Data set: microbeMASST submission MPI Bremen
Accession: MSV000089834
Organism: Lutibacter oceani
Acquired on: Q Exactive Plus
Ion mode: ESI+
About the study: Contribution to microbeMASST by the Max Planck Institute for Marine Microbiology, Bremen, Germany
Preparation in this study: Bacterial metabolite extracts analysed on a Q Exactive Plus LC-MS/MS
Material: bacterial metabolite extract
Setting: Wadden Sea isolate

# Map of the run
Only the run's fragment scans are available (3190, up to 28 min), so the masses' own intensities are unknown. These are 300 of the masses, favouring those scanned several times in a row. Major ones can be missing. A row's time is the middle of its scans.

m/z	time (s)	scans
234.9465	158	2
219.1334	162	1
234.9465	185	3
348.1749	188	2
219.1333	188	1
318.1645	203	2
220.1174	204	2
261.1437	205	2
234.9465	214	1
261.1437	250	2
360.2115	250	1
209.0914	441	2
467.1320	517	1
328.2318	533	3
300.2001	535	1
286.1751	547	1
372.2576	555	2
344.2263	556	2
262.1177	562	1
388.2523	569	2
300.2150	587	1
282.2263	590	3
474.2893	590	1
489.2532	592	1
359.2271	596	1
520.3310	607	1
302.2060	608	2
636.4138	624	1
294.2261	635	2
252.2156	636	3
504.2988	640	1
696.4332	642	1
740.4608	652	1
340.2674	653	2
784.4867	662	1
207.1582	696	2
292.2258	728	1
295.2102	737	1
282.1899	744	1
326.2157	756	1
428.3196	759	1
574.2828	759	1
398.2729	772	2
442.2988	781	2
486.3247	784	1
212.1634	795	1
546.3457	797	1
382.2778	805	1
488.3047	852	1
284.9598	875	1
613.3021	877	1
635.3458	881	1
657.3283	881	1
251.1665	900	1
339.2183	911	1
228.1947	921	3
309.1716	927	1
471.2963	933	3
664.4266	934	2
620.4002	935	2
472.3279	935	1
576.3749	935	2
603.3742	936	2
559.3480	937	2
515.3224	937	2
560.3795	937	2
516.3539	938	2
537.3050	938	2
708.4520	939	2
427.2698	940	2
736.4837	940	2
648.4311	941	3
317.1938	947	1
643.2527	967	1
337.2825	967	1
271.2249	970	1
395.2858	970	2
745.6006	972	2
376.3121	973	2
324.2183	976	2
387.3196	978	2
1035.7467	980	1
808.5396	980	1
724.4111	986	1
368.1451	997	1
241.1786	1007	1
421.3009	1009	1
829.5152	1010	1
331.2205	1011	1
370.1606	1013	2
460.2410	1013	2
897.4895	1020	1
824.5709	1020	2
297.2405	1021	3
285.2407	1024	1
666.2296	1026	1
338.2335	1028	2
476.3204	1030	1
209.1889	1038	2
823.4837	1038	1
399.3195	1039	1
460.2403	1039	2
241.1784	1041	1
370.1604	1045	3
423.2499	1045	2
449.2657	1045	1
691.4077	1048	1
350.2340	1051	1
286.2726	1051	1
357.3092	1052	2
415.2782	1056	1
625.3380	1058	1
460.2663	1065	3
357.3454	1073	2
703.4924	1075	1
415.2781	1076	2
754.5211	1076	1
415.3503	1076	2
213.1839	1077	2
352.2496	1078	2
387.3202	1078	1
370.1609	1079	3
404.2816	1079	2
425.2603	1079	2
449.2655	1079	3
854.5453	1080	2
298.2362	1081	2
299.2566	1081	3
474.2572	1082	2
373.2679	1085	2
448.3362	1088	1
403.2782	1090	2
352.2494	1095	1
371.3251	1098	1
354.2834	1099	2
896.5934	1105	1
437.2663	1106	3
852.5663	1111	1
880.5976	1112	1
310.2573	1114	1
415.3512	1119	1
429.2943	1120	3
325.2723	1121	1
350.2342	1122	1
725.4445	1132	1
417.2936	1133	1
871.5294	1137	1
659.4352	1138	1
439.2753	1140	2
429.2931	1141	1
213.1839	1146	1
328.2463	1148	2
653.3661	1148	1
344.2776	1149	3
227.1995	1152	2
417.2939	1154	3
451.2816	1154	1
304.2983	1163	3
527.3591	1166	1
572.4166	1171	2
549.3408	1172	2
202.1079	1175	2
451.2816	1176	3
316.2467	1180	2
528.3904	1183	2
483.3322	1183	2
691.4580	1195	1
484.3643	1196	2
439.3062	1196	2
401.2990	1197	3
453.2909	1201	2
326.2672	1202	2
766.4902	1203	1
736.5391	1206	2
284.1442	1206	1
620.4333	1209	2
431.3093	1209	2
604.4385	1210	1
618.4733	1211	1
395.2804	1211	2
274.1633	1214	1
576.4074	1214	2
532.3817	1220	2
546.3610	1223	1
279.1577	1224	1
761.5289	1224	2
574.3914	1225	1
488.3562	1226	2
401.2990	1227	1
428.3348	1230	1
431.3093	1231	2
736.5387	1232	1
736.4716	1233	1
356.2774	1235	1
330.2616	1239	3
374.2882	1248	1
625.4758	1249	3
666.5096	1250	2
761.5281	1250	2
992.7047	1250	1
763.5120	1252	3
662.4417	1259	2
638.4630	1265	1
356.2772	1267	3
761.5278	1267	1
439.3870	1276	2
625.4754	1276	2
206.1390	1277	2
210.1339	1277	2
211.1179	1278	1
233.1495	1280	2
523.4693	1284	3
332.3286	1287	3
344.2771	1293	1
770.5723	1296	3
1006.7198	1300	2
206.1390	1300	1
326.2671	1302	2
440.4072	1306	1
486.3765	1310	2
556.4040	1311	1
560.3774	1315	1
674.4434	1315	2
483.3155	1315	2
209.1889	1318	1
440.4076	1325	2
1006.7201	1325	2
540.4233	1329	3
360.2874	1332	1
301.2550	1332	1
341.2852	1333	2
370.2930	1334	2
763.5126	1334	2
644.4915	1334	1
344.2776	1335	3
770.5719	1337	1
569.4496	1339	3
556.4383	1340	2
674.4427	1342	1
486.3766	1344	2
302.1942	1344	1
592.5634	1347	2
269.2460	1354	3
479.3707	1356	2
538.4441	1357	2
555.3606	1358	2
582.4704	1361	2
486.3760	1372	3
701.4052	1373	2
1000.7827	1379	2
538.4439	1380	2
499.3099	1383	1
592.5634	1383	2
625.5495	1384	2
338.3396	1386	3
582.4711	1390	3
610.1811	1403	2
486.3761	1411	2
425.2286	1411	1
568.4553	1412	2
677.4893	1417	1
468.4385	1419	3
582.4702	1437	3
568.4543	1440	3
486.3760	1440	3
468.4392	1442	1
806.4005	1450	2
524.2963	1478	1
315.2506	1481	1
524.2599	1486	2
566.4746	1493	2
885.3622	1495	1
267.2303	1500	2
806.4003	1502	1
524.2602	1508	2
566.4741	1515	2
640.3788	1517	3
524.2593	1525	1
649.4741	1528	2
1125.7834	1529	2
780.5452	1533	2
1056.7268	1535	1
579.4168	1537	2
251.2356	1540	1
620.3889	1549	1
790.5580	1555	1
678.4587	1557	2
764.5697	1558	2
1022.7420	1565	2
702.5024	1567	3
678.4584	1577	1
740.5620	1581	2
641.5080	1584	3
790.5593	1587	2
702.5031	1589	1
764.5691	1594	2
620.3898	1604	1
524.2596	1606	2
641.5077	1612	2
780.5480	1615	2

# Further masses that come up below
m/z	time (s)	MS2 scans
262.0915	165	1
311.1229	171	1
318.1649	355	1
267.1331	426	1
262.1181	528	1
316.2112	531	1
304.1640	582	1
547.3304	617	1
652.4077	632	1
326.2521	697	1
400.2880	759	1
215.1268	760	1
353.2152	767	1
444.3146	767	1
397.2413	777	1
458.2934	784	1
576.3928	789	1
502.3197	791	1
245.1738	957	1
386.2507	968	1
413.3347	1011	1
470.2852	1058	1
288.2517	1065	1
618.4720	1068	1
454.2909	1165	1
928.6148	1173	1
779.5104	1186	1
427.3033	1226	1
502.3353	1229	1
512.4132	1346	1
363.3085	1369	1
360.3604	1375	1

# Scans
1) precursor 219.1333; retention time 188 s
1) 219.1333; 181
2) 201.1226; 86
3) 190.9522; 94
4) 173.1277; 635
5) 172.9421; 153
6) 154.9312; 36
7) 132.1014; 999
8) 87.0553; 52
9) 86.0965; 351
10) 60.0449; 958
[M+H]+ of Serylleucine (C9H18N2O4); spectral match. CC(C)CC(NC(=O)C(N)CO)C(=O)O No standard was run, so an isomer is possible.
Peaks:
60.0449: C2H6NO+
86.0965: C5H12N+
87.0553: C3H7N2O+
132.1014: C6H14NO2+ (loss of C3H5NO2)
173.1277: C8H17N2O2+ (loss of CH2O2)
201.1226: C9H17N2O3+ (loss of H2O)
219.1333: precursor

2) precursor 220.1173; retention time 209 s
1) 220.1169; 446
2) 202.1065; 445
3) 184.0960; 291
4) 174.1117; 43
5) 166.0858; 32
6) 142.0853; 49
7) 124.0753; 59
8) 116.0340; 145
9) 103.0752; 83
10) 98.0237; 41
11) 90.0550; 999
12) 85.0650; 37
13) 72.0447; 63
C9H17NO5, seen as [M+H]+. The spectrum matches pantothenic acid, CC(C)(CO)C(O)C(=O)NCCC(=O)O (MSI level 2).
Peaks:
72.0447: C3H6NO+
85.0650: C5H9O+
90.0550: C3H8NO2+
98.0237: C4H4NO2+
103.0752: C5H11O2+ (piece *C(O)C(C)(C)CO)
116.0340: C4H6NO3+ (piece *C(=O)NCCC(=O)O)
124.0753: C7H10NO+
142.0853: C7H12NO2+ (loss of C2H6O3)
166.0858: C9H12NO2+ (loss of 3 H2O)
174.1117: C8H16NO3+ (loss of CH2O2)
184.0960: C9H14NO3+ (loss of 2 H2O)
202.1065: C9H16NO4+ (loss of H2O)
220.1169: precursor

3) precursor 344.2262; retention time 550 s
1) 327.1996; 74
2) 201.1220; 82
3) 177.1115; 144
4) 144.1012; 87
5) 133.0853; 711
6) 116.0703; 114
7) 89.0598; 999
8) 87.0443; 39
Best structure, with high confidence: heptaethylene glycol, OCCOCCOCCOCCOCCOCCOCCO (C14H30O8, [M+NH4]+).
Peaks:
89.0598: C4H9O2+ (piece *CCOCCO)
133.0853: C6H13O3+ (piece *CCOCCOCCO)
177.1115: C8H17O4+ (piece *CCOCCOCCOCCO)
327.1996: C14H31O8+ (loss of NH3)
Candidates for C14H30O8 [M+NH4]+, with the chance of each:
heptaethylene glycol, OCCOCCOCCOCCOCCOCCOCCO: 94%
not listed: 6%

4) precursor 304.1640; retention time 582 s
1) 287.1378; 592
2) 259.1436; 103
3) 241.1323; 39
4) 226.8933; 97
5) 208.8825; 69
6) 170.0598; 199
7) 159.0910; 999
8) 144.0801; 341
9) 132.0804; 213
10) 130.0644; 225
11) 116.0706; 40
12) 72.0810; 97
[M+H]+ of C16H21N3O3; probably tryptophylvaline, CC(C)C(NC(=O)C(N)Cc1c[nH]c2ccccc12)C(=O)O or a near isomer.
Peaks:
72.0810: C4H10N+
116.0706: C5H10NO2+
130.0644: C9H8N+
132.0804: C9H10N+
144.0801: C10H10N+
159.0910: C10H11N2+
170.0598: C11H8NO+
259.1436: C15H19N2O2+ (loss of CH3NO)
287.1378: C16H19N2O3+ (loss of NH3)

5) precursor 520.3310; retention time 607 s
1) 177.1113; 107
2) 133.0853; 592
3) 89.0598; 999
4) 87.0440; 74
Putatively undecaethylene glycol (C22H46O12, [M+NH4]+): O(CCO)CCOCCOCCOCCOCCOCCOCCOCCOCCOCCO.
Peaks:
87.0440: C4H7O2+
89.0598: C4H9O2+ (piece *CCOCCO)
133.0853: C6H13O3+ (piece *CCOCCOCCO)
177.1113: C8H17O4+ (piece *CCOCCOCCOCCO)

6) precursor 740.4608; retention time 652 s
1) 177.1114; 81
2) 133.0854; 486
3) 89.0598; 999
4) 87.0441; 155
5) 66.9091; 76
[M+NH4]+ of C32H66O17, probably HO-PEG16-OH, OCCOCCOCCOCCOCCOCCOCCOCCOCCOCCOCCOCCOCCOCCOCCOCCO. Likely class: Organooxygen compounds.
Peaks:
87.0441: C4H7O2+
89.0598: C4H9O2+ (piece *CCOCCO)
133.0854: C6H13O3+ (piece *CCOCCOCCO)
177.1114: C8H17O4+ (piece *CCOCCOCCOCCO)
Candidates for C32H66O17 [M+NH4]+, with the chance of each:
HO-PEG16-OH, OCCOCCOCCOCCOCCOCCOCCOCCOCCOCCOCCOCCOCCOCCOCCOCCO: 83%
not listed: 17%

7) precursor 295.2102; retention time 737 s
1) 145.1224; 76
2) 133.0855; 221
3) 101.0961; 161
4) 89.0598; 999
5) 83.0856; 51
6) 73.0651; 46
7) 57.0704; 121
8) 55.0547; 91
[M+H]+ of C14H30O6; best candidate, uncertain: 2-[2-[2-[2-(2-butoxyethoxy)ethoxy]ethoxy]ethoxy]ethanol, CCCCOCCOCCOCCOCCOCCO. Likely class: Organooxygen compounds.
Peaks:
55.0547: C4H7+
57.0704: C4H9+
73.0651: C4H9O+
83.0856: C6H11+
89.0598: C4H9O2+
101.0961: C6H13O+
133.0855: C6H13O3+
145.1224: C8H17O2+
Candidates for C14H30O6 [M+H]+, with the chance of each:
2-[2-[2-[2-(2-butoxyethoxy)ethoxy]ethoxy]ethoxy]ethanol, CCCCOCCOCCOCCOCCOCCO: 69%
not listed: 31%

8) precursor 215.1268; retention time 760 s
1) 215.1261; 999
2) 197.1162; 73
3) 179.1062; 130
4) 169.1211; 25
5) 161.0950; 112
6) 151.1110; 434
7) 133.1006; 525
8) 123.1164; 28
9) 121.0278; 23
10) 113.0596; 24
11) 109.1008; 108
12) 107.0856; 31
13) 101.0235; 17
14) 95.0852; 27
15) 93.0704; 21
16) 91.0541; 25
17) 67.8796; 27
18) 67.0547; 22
A weak lead: FA 11:2;O2, C11H18O4, [M+H]+.
Peaks:
67.0547: C5H7+
91.0541: C7H7+
95.0852: C7H11+
107.0856: C8H11+
109.1008: C8H13+
113.0596: C6H9O2+
123.1164: C9H15+ (loss of C2H4O4)
133.1006: C10H13+
151.1110: C10H15O+ (loss of CH2O2 + H2O)
161.0950: C11H13O+ (loss of 3 H2O)
169.1211: C10H17O2+ (loss of CH2O2)
179.1062: C11H15O2+ (loss of 2 H2O)
197.1162: C11H17O3+ (loss of H2O)
215.1261: precursor

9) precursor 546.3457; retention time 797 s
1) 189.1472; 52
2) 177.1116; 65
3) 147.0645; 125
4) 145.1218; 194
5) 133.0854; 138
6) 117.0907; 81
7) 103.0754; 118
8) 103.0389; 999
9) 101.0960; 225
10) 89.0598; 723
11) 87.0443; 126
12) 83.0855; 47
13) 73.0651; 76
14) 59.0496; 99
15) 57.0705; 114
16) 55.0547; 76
[M+NH4]+ of C24H48O12; best candidate, uncertain: CCCCOCCOCCOCCOCCOCCOCCOCCOCCOCCOCC(=O)O.
Peaks:
55.0547: C4H7+
57.0705: C4H9+
59.0496: C3H7O+
73.0651: C4H9O+
83.0855: C6H11+
87.0443: C4H7O2+
89.0598: C4H9O2+
101.0960: C6H13O+
103.0389: C4H7O3+
103.0754: C5H11O2+
117.0907: C6H13O2+
133.0854: C6H13O3+
145.1218: C8H17O2+
147.0645: C6H11O4+
177.1116: C8H17O4+
Candidates for C24H48O12 [M+NH4]+, with the chance of each:
CCCCOCCOCCOCCOCCOCCOCCOCCOCCOCCOCC(=O)O: 66%
not listed: 34%

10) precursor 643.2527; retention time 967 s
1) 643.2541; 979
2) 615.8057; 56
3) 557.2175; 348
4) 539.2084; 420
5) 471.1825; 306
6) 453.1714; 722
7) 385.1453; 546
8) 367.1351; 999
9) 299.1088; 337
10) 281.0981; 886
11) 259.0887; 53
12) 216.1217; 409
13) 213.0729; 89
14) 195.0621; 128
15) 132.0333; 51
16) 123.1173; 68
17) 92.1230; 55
[M+Na]+ of C28H44O15, probably CC(O)CC(=O)OC(C)CC(=O)OC(C)CC(=O)OC(C)CC(=O)OC(C)CC(=O)OC(C)CC(=O)OC(C)CC(=O)O. Likely class: Carboxylic acids and derivatives.
Peaks:
123.1173: C9H15+
195.0621: C8H12NaO4+
213.0729: C8H14NaO5+
281.0981: C12H18NaO6+
299.1088: C12H20NaO7+
367.1351: C16H24NaO8+
385.1453: C16H26NaO9+
453.1714: C20H30NaO10+
471.1825: C20H32NaO11+
539.2084: C24H36NaO12+
557.2175: C24H38NaO13+ (loss of C4H6O2)
643.2541: precursor
Candidates for C28H44O15 [M+Na]+, with the chance of each:
CC(O)CC(=O)OC(C)CC(=O)OC(C)CC(=O)OC(C)CC(=O)OC(C)CC(=O)OC(C)CC(=O)OC(C)CC(=O)O: 78%
not listed: 22%

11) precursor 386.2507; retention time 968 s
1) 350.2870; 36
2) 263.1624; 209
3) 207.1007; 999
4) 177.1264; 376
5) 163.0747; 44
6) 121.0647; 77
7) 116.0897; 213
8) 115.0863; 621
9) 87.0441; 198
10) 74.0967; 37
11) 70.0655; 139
[M+NH4]+ of C20H32O6; best candidate, uncertain: Cc1cc(CCC(=O)OCCOCCOCCO)cc(C(C)(C)C)c1O. Likely class: Benzene and substituted derivatives.
Peaks:
87.0441: C4H7O2+
121.0647: C8H9O+
163.0747: C10H11O2+
177.1264: C12H17O+
207.1007: C12H15O3+
Candidates for C20H32O6 [M+NH4]+, with the chance of each:
Cc1cc(CCC(=O)OCCOCCOCCO)cc(C(C)(C)C)c1O: 69%
not listed: 31%

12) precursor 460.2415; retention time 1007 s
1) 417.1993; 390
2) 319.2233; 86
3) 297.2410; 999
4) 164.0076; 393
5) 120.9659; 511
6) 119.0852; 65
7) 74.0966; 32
Lipid LPE 15:1 (C20H40NO7P, [M+Na]+); chains and positions are not fixed.
Peaks:
119.0852: C9H11+
164.0076: C2H8NNaO4P+
297.2410: C18H33O3+
319.2233: C18H32NaO3+
417.1993: C18H35NaO7P+ (loss of C2H5N)

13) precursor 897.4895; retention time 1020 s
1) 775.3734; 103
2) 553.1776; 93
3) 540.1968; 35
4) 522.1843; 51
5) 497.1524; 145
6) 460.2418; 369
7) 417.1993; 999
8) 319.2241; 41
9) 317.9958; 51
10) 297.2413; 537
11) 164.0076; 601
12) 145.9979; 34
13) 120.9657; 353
Likely the lipid LPE 15:1 (C20H40NO7P, [2M+Na]+). Another ion of the same compound would help confirm this.
Peaks:
164.0076: C2H8NNaO4P+
319.2241: C18H32NaO3+
460.2418: C20H40NNaO7P+

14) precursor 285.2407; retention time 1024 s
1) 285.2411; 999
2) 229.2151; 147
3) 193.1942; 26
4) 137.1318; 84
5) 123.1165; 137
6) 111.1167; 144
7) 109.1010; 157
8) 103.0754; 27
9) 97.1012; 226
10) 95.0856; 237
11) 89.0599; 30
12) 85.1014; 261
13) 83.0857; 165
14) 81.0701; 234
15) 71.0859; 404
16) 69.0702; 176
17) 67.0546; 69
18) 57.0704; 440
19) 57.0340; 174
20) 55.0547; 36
Lipid MG 14:0 (C17H34O4, [M+H-H2O]+), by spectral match. The spectrum gives chain length, not branching or attachment site.
Peaks:
55.0547: C4H7+
57.0340: C3H5O+
57.0704: C4H9+
67.0546: C5H7+
69.0702: C5H9+
71.0859: C5H11+
81.0701: C6H9+
83.0857: C6H11+
85.1014: C6H13+
95.0856: C7H11+
97.1012: C7H13+
103.0754: C5H11O2+
109.1010: C8H13+
111.1167: C8H15+
123.1165: C9H15+
137.1318: C10H17+
193.1942: C14H25+ (loss of C3H8O3)
229.2151: C14H29O2+ (loss of C3H4O)
285.2411: precursor

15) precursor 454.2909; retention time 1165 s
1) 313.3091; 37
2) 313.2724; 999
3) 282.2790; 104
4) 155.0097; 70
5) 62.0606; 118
[M+H]+ of LPE 16:0, C21H44NO7P (rule-based lipid annotation).
Peaks:
62.0606: C2H8NO+
155.0097: C3H8O5P+
282.2790: C18H36NO+
313.2724: C19H37O3+

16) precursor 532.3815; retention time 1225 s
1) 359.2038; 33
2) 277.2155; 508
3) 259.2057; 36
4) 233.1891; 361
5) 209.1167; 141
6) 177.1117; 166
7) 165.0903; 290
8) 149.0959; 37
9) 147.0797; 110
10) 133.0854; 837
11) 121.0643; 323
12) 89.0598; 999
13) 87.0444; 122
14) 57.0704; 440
[M+NH4]+ of C28H50O8, probably CC(C)(C)CC(C)(C)c1ccc(OCCOCCOCCOCCOCCOCCOCCO)cc1. Likely class: Benzene and substituted derivatives.
Peaks:
57.0704: C4H9+ (piece *C(C)(C)C)
87.0444: C4H7O2+
121.0643: C8H9O+
147.0797: C10H11O+
165.0903: C10H13O2+
209.1167: C12H17O3+
233.1891: C16H25O+ (piece *CCOc1ccc(C(C)(C)CC(C)(C)C)cc1)
277.2155: C18H29O2+ (piece *CCOCCOc1ccc(C(C)(C)CC(C)(C)C)cc1)
Candidates for C28H50O8 [M+NH4]+, with the chance of each:
CC(C)(C)CC(C)(C)c1ccc(OCCOCCOCCOCCOCCOCCOCCO)cc1: 78%
not listed: 22%

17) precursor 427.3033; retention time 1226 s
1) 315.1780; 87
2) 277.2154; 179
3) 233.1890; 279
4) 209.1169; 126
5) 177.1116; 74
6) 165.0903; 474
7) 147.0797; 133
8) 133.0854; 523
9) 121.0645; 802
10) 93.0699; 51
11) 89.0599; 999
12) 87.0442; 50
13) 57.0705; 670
[M+H]+ of C24H42O6; best candidate, uncertain: CC(C)(C)CC(C)(C)c1ccc(OCCOCCOCCOCCOCCO)cc1. Likely class: Benzene and substituted derivatives.
Peaks:
57.0705: C4H9+
87.0442: C4H7O2+
93.0699: C7H9+
121.0645: C8H9O+
147.0797: C10H11O+
165.0903: C10H13O2+
209.1169: C12H17O3+
233.1890: C16H25O+
277.2154: C18H29O2+
Candidates for C24H42O6 [M+H]+, with the chance of each:
CC(C)(C)CC(C)(C)c1ccc(OCCOCCOCCOCCOCCO)cc1: 70%
not listed: 30%

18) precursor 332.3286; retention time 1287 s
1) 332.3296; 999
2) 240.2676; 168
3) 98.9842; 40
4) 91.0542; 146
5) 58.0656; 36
[M]+ of C23H42N: Benzyl-dimethyl-tetradecylammonium, CCCCCCCCCCCCCC[N+](C)(C)Cc1ccccc1, or an isomer much like it. Likely class: Benzene and substituted derivatives.
Peaks:
58.0656: C3H8N+
91.0542: C7H7+
240.2676: C16H34N+ (loss of C7H8)
332.3296: precursor

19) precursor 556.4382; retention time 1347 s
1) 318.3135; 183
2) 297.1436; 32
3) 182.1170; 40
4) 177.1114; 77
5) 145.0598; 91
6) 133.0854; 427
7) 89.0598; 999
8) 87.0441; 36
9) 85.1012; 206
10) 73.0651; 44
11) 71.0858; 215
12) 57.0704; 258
[M+NH4]+ of C28H58O9; probably Octaethylene glycol monododecyl ether, CCCCCCCCCCCCOCCOCCOCCOCCOCCOCCOCCOCCO or a near isomer. Likely class: Organooxygen compounds.
Peaks:
57.0704: C4H9+
71.0858: C5H11+
73.0651: C4H9O+
85.1012: C6H13+
89.0598: C4H9O2+
133.0854: C6H13O3+
177.1114: C8H17O4+

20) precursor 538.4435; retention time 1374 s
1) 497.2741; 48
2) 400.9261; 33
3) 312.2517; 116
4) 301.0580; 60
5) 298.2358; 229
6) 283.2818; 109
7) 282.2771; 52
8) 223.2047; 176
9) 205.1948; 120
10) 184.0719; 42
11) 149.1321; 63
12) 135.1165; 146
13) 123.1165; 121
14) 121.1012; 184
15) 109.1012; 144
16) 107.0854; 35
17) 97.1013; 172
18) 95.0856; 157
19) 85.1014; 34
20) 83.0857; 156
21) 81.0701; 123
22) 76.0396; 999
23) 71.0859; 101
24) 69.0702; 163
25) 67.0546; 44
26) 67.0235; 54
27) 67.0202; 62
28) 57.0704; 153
Tentatively CCCCCC=CCCCCCCCC(=O)OC(CCCCCCC)CCCCCCC(=O)NCC(=O)O or a related isomer (C32H59NO5, [M+H]+). Likely class: Carboxylic acids and derivatives.
Peaks:
57.0704: C4H9+
67.0546: C5H7+
69.0702: C5H9+
71.0859: C5H11+
76.0396: C2H6NO2+
81.0701: C6H9+
83.0857: C6H11+
95.0856: C7H11+
97.1013: C7H13+
109.1012: C8H13+
121.1012: C9H13+
123.1165: C9H15+
135.1165: C10H15+
149.1321: C11H17+
205.1948: C15H25+
223.2047: C15H27O+
312.2517: C18H34NO3+

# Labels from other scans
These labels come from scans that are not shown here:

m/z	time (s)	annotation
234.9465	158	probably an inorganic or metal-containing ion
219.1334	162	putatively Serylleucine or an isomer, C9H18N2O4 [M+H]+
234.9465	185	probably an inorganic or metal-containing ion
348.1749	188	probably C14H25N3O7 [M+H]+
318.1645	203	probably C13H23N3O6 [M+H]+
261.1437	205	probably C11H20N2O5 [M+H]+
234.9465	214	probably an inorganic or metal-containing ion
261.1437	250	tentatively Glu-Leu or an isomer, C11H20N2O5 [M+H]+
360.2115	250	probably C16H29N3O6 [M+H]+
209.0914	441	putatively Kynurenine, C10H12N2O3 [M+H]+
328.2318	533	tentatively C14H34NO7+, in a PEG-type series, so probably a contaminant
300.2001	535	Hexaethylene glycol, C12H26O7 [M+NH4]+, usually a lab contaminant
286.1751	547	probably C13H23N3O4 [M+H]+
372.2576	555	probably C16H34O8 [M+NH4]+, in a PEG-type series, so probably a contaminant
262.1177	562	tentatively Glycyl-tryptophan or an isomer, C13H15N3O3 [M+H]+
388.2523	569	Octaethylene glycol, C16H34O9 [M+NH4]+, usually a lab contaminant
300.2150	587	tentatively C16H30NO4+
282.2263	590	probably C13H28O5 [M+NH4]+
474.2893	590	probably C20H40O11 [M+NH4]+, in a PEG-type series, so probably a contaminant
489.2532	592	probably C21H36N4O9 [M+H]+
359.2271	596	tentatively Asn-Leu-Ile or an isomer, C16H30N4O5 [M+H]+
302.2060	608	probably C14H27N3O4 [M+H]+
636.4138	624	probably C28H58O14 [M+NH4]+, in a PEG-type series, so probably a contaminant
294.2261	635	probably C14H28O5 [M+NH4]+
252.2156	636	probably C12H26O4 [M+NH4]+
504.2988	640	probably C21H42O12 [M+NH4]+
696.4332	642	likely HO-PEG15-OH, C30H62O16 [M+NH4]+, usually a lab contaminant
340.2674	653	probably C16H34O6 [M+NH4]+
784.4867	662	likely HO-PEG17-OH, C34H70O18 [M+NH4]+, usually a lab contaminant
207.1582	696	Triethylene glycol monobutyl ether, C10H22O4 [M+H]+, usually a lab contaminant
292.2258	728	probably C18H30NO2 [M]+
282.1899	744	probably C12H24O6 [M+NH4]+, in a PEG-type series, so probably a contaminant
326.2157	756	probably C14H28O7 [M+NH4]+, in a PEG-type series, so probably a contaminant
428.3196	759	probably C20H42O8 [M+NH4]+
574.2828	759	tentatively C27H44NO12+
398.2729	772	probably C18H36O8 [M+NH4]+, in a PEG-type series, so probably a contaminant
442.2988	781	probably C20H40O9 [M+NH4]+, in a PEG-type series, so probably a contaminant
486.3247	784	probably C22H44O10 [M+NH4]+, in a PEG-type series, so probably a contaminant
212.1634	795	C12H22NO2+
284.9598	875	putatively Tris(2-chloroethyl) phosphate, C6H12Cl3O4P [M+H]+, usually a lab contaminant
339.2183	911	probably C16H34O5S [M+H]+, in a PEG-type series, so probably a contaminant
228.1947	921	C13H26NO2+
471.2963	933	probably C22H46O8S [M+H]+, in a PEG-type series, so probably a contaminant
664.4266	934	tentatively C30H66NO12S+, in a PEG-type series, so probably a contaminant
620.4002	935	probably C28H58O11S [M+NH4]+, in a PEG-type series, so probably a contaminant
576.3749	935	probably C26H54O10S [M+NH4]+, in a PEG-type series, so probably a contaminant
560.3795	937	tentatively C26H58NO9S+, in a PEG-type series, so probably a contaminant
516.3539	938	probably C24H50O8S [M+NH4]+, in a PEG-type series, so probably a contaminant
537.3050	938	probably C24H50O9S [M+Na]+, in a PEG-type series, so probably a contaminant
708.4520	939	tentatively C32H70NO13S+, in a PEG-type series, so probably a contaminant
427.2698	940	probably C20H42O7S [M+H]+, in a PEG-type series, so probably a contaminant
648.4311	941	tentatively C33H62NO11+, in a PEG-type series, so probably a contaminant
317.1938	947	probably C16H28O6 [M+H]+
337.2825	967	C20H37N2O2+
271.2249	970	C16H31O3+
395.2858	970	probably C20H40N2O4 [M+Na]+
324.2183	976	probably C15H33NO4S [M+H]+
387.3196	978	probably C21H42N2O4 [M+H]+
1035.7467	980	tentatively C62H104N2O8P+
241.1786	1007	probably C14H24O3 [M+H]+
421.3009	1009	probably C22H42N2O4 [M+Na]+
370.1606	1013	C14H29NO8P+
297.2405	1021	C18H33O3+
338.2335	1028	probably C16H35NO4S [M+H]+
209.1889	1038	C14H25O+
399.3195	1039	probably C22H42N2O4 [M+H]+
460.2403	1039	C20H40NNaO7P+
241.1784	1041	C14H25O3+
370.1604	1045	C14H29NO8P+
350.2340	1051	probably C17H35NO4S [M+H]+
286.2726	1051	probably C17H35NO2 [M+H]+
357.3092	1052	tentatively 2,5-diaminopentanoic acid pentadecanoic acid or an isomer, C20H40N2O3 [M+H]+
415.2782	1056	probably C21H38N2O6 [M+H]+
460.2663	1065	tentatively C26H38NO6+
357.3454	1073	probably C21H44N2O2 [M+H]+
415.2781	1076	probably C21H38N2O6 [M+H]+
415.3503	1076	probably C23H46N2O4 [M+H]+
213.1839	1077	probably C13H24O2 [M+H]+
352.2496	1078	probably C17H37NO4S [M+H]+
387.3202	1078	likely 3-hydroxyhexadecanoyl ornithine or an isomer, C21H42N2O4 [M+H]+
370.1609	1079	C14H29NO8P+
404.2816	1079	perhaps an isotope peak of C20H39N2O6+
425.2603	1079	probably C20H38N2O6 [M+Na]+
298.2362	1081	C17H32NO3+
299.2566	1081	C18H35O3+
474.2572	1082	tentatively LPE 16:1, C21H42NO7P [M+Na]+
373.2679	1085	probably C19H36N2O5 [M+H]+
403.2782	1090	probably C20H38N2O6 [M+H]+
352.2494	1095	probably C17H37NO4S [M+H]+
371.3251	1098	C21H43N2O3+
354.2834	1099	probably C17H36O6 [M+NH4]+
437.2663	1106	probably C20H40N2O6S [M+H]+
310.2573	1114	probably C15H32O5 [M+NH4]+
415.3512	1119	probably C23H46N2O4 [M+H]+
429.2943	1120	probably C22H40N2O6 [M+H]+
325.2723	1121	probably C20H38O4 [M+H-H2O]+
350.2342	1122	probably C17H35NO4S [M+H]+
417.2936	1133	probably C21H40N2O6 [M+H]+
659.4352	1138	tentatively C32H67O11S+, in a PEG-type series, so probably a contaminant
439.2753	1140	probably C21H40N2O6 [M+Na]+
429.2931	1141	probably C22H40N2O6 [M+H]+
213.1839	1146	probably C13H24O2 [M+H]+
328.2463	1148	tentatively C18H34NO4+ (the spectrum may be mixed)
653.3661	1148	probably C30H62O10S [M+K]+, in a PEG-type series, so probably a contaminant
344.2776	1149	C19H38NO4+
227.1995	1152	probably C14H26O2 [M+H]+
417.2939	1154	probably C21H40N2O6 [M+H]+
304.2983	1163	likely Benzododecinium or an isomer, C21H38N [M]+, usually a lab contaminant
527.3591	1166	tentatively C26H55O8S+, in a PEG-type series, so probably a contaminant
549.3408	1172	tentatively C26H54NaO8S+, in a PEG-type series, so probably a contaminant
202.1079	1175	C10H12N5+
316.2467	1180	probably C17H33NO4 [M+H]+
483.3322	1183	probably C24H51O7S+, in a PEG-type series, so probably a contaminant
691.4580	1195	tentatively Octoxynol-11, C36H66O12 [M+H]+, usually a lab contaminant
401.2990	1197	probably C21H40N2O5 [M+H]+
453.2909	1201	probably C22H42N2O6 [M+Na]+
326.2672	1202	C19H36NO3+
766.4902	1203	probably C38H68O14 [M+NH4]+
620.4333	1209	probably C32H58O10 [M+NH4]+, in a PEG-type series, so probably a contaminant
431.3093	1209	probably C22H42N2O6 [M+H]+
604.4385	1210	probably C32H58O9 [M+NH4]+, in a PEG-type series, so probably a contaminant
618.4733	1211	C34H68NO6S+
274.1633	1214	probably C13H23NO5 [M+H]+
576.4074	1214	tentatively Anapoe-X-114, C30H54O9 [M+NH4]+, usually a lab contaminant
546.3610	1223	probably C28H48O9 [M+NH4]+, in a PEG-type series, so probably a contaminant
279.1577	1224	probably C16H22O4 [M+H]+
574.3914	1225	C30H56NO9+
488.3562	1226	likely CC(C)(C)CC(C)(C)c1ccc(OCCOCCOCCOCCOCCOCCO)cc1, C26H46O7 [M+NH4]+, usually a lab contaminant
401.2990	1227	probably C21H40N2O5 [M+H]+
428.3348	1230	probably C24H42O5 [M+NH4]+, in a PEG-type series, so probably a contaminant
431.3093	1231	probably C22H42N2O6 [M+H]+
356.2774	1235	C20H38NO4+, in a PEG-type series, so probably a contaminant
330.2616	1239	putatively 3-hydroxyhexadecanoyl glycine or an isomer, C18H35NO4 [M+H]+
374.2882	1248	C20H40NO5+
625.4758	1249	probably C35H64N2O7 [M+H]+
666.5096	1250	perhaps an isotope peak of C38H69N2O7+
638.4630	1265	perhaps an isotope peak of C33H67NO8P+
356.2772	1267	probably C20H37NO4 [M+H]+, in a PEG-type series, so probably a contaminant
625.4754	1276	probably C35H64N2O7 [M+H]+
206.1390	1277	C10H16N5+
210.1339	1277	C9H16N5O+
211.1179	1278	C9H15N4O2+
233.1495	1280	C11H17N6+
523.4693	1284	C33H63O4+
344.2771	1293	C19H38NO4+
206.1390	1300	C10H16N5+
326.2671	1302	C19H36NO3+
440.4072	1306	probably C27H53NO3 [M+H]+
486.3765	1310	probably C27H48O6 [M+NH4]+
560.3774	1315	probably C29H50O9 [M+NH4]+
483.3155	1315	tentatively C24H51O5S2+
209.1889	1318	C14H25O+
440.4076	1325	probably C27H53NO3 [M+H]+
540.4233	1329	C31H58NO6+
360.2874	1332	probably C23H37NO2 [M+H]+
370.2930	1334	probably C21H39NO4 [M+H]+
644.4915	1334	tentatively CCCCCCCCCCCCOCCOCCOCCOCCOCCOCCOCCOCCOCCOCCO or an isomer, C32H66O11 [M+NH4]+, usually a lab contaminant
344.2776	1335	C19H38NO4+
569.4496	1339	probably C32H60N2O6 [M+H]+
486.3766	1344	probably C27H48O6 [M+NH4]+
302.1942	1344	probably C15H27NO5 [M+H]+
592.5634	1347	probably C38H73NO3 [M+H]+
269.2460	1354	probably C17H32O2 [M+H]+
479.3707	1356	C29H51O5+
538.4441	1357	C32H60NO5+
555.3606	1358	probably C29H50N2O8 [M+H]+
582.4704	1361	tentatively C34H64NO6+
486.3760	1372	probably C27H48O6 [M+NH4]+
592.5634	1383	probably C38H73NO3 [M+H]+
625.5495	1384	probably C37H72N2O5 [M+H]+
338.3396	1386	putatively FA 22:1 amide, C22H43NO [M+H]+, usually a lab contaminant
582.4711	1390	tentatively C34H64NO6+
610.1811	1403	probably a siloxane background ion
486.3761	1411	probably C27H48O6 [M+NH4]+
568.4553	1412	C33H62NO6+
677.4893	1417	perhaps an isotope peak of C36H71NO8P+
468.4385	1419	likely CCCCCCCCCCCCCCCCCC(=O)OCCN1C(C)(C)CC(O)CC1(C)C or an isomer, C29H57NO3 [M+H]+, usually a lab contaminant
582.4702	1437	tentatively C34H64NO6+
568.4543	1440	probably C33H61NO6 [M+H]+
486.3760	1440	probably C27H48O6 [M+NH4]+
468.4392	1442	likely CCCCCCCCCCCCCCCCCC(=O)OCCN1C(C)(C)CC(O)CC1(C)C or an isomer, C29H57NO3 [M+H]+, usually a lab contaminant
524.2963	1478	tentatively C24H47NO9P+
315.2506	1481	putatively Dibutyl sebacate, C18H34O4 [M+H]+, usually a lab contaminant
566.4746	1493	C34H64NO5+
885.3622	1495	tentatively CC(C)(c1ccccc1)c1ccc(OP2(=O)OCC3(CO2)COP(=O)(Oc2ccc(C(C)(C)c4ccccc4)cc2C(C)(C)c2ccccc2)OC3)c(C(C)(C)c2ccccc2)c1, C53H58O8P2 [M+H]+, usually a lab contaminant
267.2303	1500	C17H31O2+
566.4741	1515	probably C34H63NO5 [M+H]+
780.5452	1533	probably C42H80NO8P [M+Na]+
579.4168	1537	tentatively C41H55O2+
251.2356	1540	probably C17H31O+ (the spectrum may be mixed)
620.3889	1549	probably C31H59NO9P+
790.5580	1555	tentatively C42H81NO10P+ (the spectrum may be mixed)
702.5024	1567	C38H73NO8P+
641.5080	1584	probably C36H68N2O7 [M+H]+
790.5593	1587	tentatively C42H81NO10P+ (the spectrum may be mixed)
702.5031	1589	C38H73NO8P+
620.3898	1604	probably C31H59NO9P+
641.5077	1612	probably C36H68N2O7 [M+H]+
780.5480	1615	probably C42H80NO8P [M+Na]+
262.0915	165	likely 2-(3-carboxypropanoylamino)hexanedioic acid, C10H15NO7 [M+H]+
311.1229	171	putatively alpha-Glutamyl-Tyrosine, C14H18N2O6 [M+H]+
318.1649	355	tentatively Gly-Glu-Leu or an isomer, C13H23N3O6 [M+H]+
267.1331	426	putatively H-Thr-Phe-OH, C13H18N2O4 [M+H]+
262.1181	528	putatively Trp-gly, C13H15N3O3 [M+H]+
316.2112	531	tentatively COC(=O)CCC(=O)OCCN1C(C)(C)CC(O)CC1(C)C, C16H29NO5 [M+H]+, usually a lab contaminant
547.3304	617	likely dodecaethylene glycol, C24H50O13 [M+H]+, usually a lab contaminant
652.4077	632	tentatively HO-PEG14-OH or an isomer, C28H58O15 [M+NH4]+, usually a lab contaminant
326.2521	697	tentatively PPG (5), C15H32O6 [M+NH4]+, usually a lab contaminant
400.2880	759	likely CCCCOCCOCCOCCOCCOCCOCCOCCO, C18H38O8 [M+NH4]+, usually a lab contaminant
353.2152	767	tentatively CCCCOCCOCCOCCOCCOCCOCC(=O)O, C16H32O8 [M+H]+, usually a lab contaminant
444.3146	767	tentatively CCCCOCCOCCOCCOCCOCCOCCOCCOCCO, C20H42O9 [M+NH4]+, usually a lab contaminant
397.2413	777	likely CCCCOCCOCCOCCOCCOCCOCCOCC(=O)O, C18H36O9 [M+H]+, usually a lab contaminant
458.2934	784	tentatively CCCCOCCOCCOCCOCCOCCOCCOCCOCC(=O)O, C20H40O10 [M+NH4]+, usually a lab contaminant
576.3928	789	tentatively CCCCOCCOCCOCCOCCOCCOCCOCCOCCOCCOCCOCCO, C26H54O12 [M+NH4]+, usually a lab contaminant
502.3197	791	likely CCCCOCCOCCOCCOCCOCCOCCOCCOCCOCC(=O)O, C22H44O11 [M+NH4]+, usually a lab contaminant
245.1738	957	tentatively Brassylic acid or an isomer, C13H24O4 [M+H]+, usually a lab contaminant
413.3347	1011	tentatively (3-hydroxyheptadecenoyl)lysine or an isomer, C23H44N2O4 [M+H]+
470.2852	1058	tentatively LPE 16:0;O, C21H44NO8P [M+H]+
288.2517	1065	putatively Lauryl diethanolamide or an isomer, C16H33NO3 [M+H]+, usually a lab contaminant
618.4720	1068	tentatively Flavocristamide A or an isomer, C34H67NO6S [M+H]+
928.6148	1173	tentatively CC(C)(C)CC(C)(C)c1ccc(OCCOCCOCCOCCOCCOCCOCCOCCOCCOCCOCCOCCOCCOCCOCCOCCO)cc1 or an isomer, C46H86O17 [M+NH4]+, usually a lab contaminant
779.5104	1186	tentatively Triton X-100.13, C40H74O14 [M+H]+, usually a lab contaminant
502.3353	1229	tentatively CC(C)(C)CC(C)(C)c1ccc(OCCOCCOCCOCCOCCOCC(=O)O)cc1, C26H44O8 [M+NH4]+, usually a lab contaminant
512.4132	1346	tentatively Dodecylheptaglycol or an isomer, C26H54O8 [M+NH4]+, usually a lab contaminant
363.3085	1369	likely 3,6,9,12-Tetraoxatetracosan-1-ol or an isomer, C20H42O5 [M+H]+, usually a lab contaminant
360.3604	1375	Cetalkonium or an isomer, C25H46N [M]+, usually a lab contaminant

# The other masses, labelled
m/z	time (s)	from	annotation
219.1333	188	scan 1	putatively Serylleucine or an isomer, C9H18N2O4 [M+H]+
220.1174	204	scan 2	putatively pantothenic acid, C9H17NO5 [M+H]+
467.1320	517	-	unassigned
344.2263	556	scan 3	heptaethylene glycol, C14H30O8 [M+NH4]+, usually a lab contaminant
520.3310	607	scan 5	putatively undecaethylene glycol, C22H46O12 [M+NH4]+, usually a lab contaminant
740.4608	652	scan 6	likely HO-PEG16-OH, C32H66O17 [M+NH4]+, usually a lab contaminant
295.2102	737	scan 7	tentatively 2-[2-[2-[2-(2-butoxyethoxy)ethoxy]ethoxy]ethoxy]ethanol, C14H30O6 [M+H]+, usually a lab contaminant
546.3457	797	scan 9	tentatively CCCCOCCOCCOCCOCCOCCOCCOCCOCCOCCOCC(=O)O, C24H48O12 [M+NH4]+, usually a lab contaminant
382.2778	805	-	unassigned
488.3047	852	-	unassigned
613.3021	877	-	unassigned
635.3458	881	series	likely an ethoxylated polymer, one of a series 44.026 Da apart in neutral mass
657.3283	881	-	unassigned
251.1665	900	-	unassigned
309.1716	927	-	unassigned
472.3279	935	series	likely an ethoxylated polymer, one of a series 44.026 Da apart in neutral mass
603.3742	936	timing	probably [M+H]+ of the molecule that gives 620.4002 (C28H58O11S), in a PEG-type series, so probably a contaminant
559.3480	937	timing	probably [M+H]+ of the molecule that gives 576.3749 (C26H54O10S), in a PEG-type series, so probably a contaminant
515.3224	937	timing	probably [M+H]+ of the molecule that gives 537.3050 (C24H50O9S), in a PEG-type series, so probably a contaminant
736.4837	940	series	likely an ethoxylated polymer, one of a series 44.026 Da apart in neutral mass
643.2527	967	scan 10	likely CC(O)CC(=O)OC(C)CC(=O)OC(C)CC(=O)OC(C)CC(=O)OC(C)CC(=O)OC(C)CC(=O)OC(C)CC(=O)O, C28H44O15 [M+Na]+, usually a lab contaminant
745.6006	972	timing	probably [2M+H]+ of the molecule that gives 395.2858 (C20H40N2O4)
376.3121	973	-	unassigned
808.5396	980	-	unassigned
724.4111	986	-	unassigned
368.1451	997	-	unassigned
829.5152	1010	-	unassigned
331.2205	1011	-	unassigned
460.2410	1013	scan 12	LPE 15:1, C20H40NO7P [M+Na]+
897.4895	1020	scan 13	likely LPE 15:1, C20H40NO7P [2M+Na]+
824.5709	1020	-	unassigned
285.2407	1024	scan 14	putatively MG 14:0, C17H34O4 [M+H-H2O]+
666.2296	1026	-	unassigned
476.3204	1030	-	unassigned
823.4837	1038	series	likely an ethoxylated polymer, one of a series 44.026 Da apart in neutral mass
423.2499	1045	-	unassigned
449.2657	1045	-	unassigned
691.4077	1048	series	likely an ethoxylated polymer, one of a series 44.026 Da apart in neutral mass
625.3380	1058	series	likely an ethoxylated polymer, one of a series 44.026 Da apart in neutral mass
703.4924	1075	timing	probably [2M+H]+ of the molecule that gives 352.2496 (C17H37NO4S)
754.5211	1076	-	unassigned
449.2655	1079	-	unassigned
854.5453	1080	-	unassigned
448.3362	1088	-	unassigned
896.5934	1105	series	likely an ethoxylated polymer, one of a series 44.026 Da apart in neutral mass
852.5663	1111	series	likely an ethoxylated polymer, one of a series 44.026 Da apart in neutral mass
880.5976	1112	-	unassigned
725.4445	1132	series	likely an ethoxylated polymer, one of a series 44.026 Da apart in neutral mass
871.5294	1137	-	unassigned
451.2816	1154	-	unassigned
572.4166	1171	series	likely an ethoxylated polymer, one of a series 44.026 Da apart in neutral mass
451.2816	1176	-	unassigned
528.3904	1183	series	likely an ethoxylated polymer, one of a series 44.026 Da apart in neutral mass
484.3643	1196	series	likely an ethoxylated polymer, one of a series 44.026 Da apart in neutral mass
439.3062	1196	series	likely an ethoxylated polymer, one of a series 44.026 Da apart in neutral mass
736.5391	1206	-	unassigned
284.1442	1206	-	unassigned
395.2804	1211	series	likely an ethoxylated polymer, one of a series 44.026 Da apart in neutral mass
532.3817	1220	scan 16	likely CC(C)(C)CC(C)(C)c1ccc(OCCOCCOCCOCCOCCOCCOCCO)cc1, C28H50O8 [M+NH4]+, usually a lab contaminant
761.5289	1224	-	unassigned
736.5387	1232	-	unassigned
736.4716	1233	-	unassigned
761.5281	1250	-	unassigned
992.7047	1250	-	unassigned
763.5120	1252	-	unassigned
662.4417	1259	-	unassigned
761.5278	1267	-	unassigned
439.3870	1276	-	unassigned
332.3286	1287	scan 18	Benzyl-dimethyl-tetradecylammonium or an isomer, C23H42N [M]+, usually a lab contaminant
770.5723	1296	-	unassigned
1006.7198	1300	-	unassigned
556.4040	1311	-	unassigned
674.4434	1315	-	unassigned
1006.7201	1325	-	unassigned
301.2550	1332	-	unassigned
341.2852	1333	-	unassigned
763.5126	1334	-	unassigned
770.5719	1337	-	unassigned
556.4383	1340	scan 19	likely Octaethylene glycol monododecyl ether or an isomer, C28H58O9 [M+NH4]+, usually a lab contaminant
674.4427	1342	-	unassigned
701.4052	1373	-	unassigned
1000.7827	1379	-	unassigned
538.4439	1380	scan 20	tentatively CCCCCC=CCCCCCCCC(=O)OC(CCCCCCC)CCCCCCC(=O)NCC(=O)O or an isomer, C32H59NO5 [M+H]+
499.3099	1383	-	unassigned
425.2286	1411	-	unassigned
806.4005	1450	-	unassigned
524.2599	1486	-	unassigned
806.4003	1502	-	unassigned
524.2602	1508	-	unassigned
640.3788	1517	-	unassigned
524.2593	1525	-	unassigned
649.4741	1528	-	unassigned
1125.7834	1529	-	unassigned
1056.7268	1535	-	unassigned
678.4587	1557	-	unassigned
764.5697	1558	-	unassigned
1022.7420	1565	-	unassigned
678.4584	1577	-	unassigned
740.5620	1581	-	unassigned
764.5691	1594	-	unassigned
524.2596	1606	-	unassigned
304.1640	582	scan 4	likely tryptophylvaline or an isomer, C16H21N3O3 [M+H]+
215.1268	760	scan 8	tentatively FA 11:2;O2, C11H18O4 [M+H]+
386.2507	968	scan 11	tentatively Cc1cc(CCC(=O)OCCOCCOCCO)cc(C(C)(C)C)c1O, C20H32O6 [M+NH4]+, usually a lab contaminant
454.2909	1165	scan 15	LPE 16:0, C21H44NO7P [M+H]+
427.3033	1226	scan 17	tentatively CC(C)(C)CC(C)(C)c1ccc(OCCOCCOCCOCCOCCO)cc1, C24H42O6 [M+H]+, usually a lab contaminant

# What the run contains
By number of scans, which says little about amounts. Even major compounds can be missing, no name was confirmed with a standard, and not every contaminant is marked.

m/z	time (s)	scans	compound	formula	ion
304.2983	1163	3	likely Benzododecinium or an isomer, usually a lab contaminant	C21H38N	[M]+
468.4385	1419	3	likely CCCCCCCCCCCCCCCCCC(=O)OCCN1C(C)(C)CC(O)CC1(C)C or an isomer, usually a lab contaminant	C29H57NO3	[M+H]+
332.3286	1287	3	Benzyl-dimethyl-tetradecylammonium or an isomer, usually a lab contaminant	C23H42N	[M]+
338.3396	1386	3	putatively FA 22:1 amide, usually a lab contaminant	C22H43NO	[M+H]+
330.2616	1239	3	putatively 3-hydroxyhexadecanoyl glycine or an isomer	C18H35NO4	[M+H]+
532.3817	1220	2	likely CC(C)(C)CC(C)(C)c1ccc(OCCOCCOCCOCCOCCOCCOCCO)cc1, usually a lab contaminant	C28H50O8	[M+NH4]+
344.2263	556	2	heptaethylene glycol, usually a lab contaminant	C14H30O8	[M+NH4]+
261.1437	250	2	tentatively Glu-Leu or an isomer	C11H20N2O5	[M+H]+
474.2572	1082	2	tentatively LPE 16:1	C21H42NO7P	[M+Na]+
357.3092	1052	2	tentatively 2,5-diaminopentanoic acid pentadecanoic acid or an isomer	C20H40N2O3	[M+H]+
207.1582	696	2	Triethylene glycol monobutyl ether, usually a lab contaminant	C10H22O4	[M+H]+
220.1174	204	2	putatively pantothenic acid	C9H17NO5	[M+H]+
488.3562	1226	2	likely CC(C)(C)CC(C)(C)c1ccc(OCCOCCOCCOCCOCCOCCO)cc1, usually a lab contaminant	C26H46O7	[M+NH4]+
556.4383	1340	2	likely Octaethylene glycol monododecyl ether or an isomer, usually a lab contaminant	C28H58O9	[M+NH4]+
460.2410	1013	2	LPE 15:1	C20H40NO7P	[M+Na]+
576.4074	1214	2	tentatively Anapoe-X-114, usually a lab contaminant	C30H54O9	[M+NH4]+
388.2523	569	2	Octaethylene glycol, usually a lab contaminant	C16H34O9	[M+NH4]+
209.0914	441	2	putatively Kynurenine	C10H12N2O3	[M+H]+
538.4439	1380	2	tentatively CCCCCC=CCCCCCCCC(=O)OC(CCCCCCC)CCCCCCC(=O)NCC(=O)O or an isomer	C32H59NO5	[M+H]+
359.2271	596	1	tentatively Asn-Leu-Ile or an isomer	C16H30N4O5	[M+H]+
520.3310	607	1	putatively undecaethylene glycol, usually a lab contaminant	C22H46O12	[M+NH4]+
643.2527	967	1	likely CC(O)CC(=O)OC(C)CC(=O)OC(C)CC(=O)OC(C)CC(=O)OC(C)CC(=O)OC(C)CC(=O)OC(C)CC(=O)O, usually a lab contaminant	C28H44O15	[M+Na]+
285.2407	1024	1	putatively MG 14:0	C17H34O4	[M+H-H2O]+
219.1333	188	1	putatively Serylleucine or an isomer	C9H18N2O4	[M+H]+
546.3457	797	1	tentatively CCCCOCCOCCOCCOCCOCCOCCOCCOCCOCCOCC(=O)O, usually a lab contaminant	C24H48O12	[M+NH4]+
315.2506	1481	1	putatively Dibutyl sebacate, usually a lab contaminant	C18H34O4	[M+H]+
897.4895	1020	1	likely LPE 15:1	C20H40NO7P	[2M+Na]+
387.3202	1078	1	likely 3-hydroxyhexadecanoyl ornithine or an isomer	C21H42N2O4	[M+H]+
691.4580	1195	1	tentatively Octoxynol-11, usually a lab contaminant	C36H66O12	[M+H]+
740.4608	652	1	likely HO-PEG16-OH, usually a lab contaminant	C32H66O17	[M+NH4]+
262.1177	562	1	tentatively Glycyl-tryptophan or an isomer	C13H15N3O3	[M+H]+
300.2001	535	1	Hexaethylene glycol, usually a lab contaminant	C12H26O7	[M+NH4]+
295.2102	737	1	tentatively 2-[2-[2-[2-(2-butoxyethoxy)ethoxy]ethoxy]ethoxy]ethanol, usually a lab contaminant	C14H30O6	[M+H]+
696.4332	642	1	likely HO-PEG15-OH, usually a lab contaminant	C30H62O16	[M+NH4]+
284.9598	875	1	putatively Tris(2-chloroethyl) phosphate, usually a lab contaminant	C6H12Cl3O4P	[M+H]+
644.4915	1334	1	tentatively CCCCCCCCCCCCOCCOCCOCCOCCOCCOCCOCCOCCOCCOCCO or an isomer, usually a lab contaminant	C32H66O11	[M+NH4]+
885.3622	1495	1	tentatively CC(C)(c1ccccc1)c1ccc(OP2(=O)OCC3(CO2)COP(=O)(Oc2ccc(C(C)(C)c4ccccc4)cc2C(C)(C)c2ccccc2)OC3)c(C(C)(C)c2ccccc2)c1, usually a lab contaminant	C53H58O8P2	[M+H]+
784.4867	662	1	likely HO-PEG17-OH, usually a lab contaminant	C34H70O18	[M+NH4]+
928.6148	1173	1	tentatively CC(C)(C)CC(C)(C)c1ccc(OCCOCCOCCOCCOCCOCCOCCOCCOCCOCCOCCOCCOCCOCCOCCOCCO)cc1 or an isomer, usually a lab contaminant	C46H86O17	[M+NH4]+
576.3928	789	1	tentatively CCCCOCCOCCOCCOCCOCCOCCOCCOCCOCCOCCOCCO, usually a lab contaminant	C26H54O12	[M+NH4]+
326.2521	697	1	tentatively PPG (5), usually a lab contaminant	C15H32O6	[M+NH4]+
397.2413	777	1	likely CCCCOCCOCCOCCOCCOCCOCCOCC(=O)O, usually a lab contaminant	C18H36O9	[M+H]+
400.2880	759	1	likely CCCCOCCOCCOCCOCCOCCOCCOCCO, usually a lab contaminant	C18H38O8	[M+NH4]+
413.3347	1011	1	tentatively (3-hydroxyheptadecenoyl)lysine or an isomer	C23H44N2O4	[M+H]+
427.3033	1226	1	tentatively CC(C)(C)CC(C)(C)c1ccc(OCCOCCOCCOCCOCCO)cc1, usually a lab contaminant	C24H42O6	[M+H]+
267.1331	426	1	putatively H-Thr-Phe-OH	C13H18N2O4	[M+H]+
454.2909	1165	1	LPE 16:0	C21H44NO7P	[M+H]+
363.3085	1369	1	likely 3,6,9,12-Tetraoxatetracosan-1-ol or an isomer, usually a lab contaminant	C20H42O5	[M+H]+
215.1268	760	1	tentatively FA 11:2;O2	C11H18O4	[M+H]+
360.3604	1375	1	Cetalkonium or an isomer, usually a lab contaminant	C25H46N	[M]+
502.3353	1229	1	tentatively CC(C)(C)CC(C)(C)c1ccc(OCCOCCOCCOCCOCCOCC(=O)O)cc1, usually a lab contaminant	C26H44O8	[M+NH4]+
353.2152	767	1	tentatively CCCCOCCOCCOCCOCCOCCOCC(=O)O, usually a lab contaminant	C16H32O8	[M+H]+
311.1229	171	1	putatively alpha-Glutamyl-Tyrosine	C14H18N2O6	[M+H]+
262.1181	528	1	putatively Trp-gly	C13H15N3O3	[M+H]+
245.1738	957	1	tentatively Brassylic acid or an isomer, usually a lab contaminant	C13H24O4	[M+H]+
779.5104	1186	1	tentatively Triton X-100.13, usually a lab contaminant	C40H74O14	[M+H]+
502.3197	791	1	likely CCCCOCCOCCOCCOCCOCCOCCOCCOCCOCC(=O)O, usually a lab contaminant	C22H44O11	[M+NH4]+
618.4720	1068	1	tentatively Flavocristamide A or an isomer	C34H67NO6S	[M+H]+
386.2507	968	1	tentatively Cc1cc(CCC(=O)OCCOCCOCCO)cc(C(C)(C)C)c1O, usually a lab contaminant	C20H32O6	[M+NH4]+
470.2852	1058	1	tentatively LPE 16:0;O	C21H44NO8P	[M+H]+
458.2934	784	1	tentatively CCCCOCCOCCOCCOCCOCCOCCOCCOCC(=O)O, usually a lab contaminant	C20H40O10	[M+NH4]+
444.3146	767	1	tentatively CCCCOCCOCCOCCOCCOCCOCCOCCOCCO, usually a lab contaminant	C20H42O9	[M+NH4]+
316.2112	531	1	tentatively COC(=O)CCC(=O)OCCN1C(C)(C)CC(O)CC1(C)C, usually a lab contaminant	C16H29NO5	[M+H]+
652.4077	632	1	tentatively HO-PEG14-OH or an isomer, usually a lab contaminant	C28H58O15	[M+NH4]+
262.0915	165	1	likely 2-(3-carboxypropanoylamino)hexanedioic acid	C10H15NO7	[M+H]+
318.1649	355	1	tentatively Gly-Glu-Leu or an isomer	C13H23N3O6	[M+H]+
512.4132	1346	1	tentatively Dodecylheptaglycol or an isomer, usually a lab contaminant	C26H54O8	[M+NH4]+
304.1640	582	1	likely tryptophylvaline or an isomer	C16H21N3O3	[M+H]+
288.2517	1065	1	putatively Lauryl diethanolamide or an isomer, usually a lab contaminant	C16H33NO3	[M+H]+
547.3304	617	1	likely dodecaethylene glycol, usually a lab contaminant	C24H50O13	[M+H]+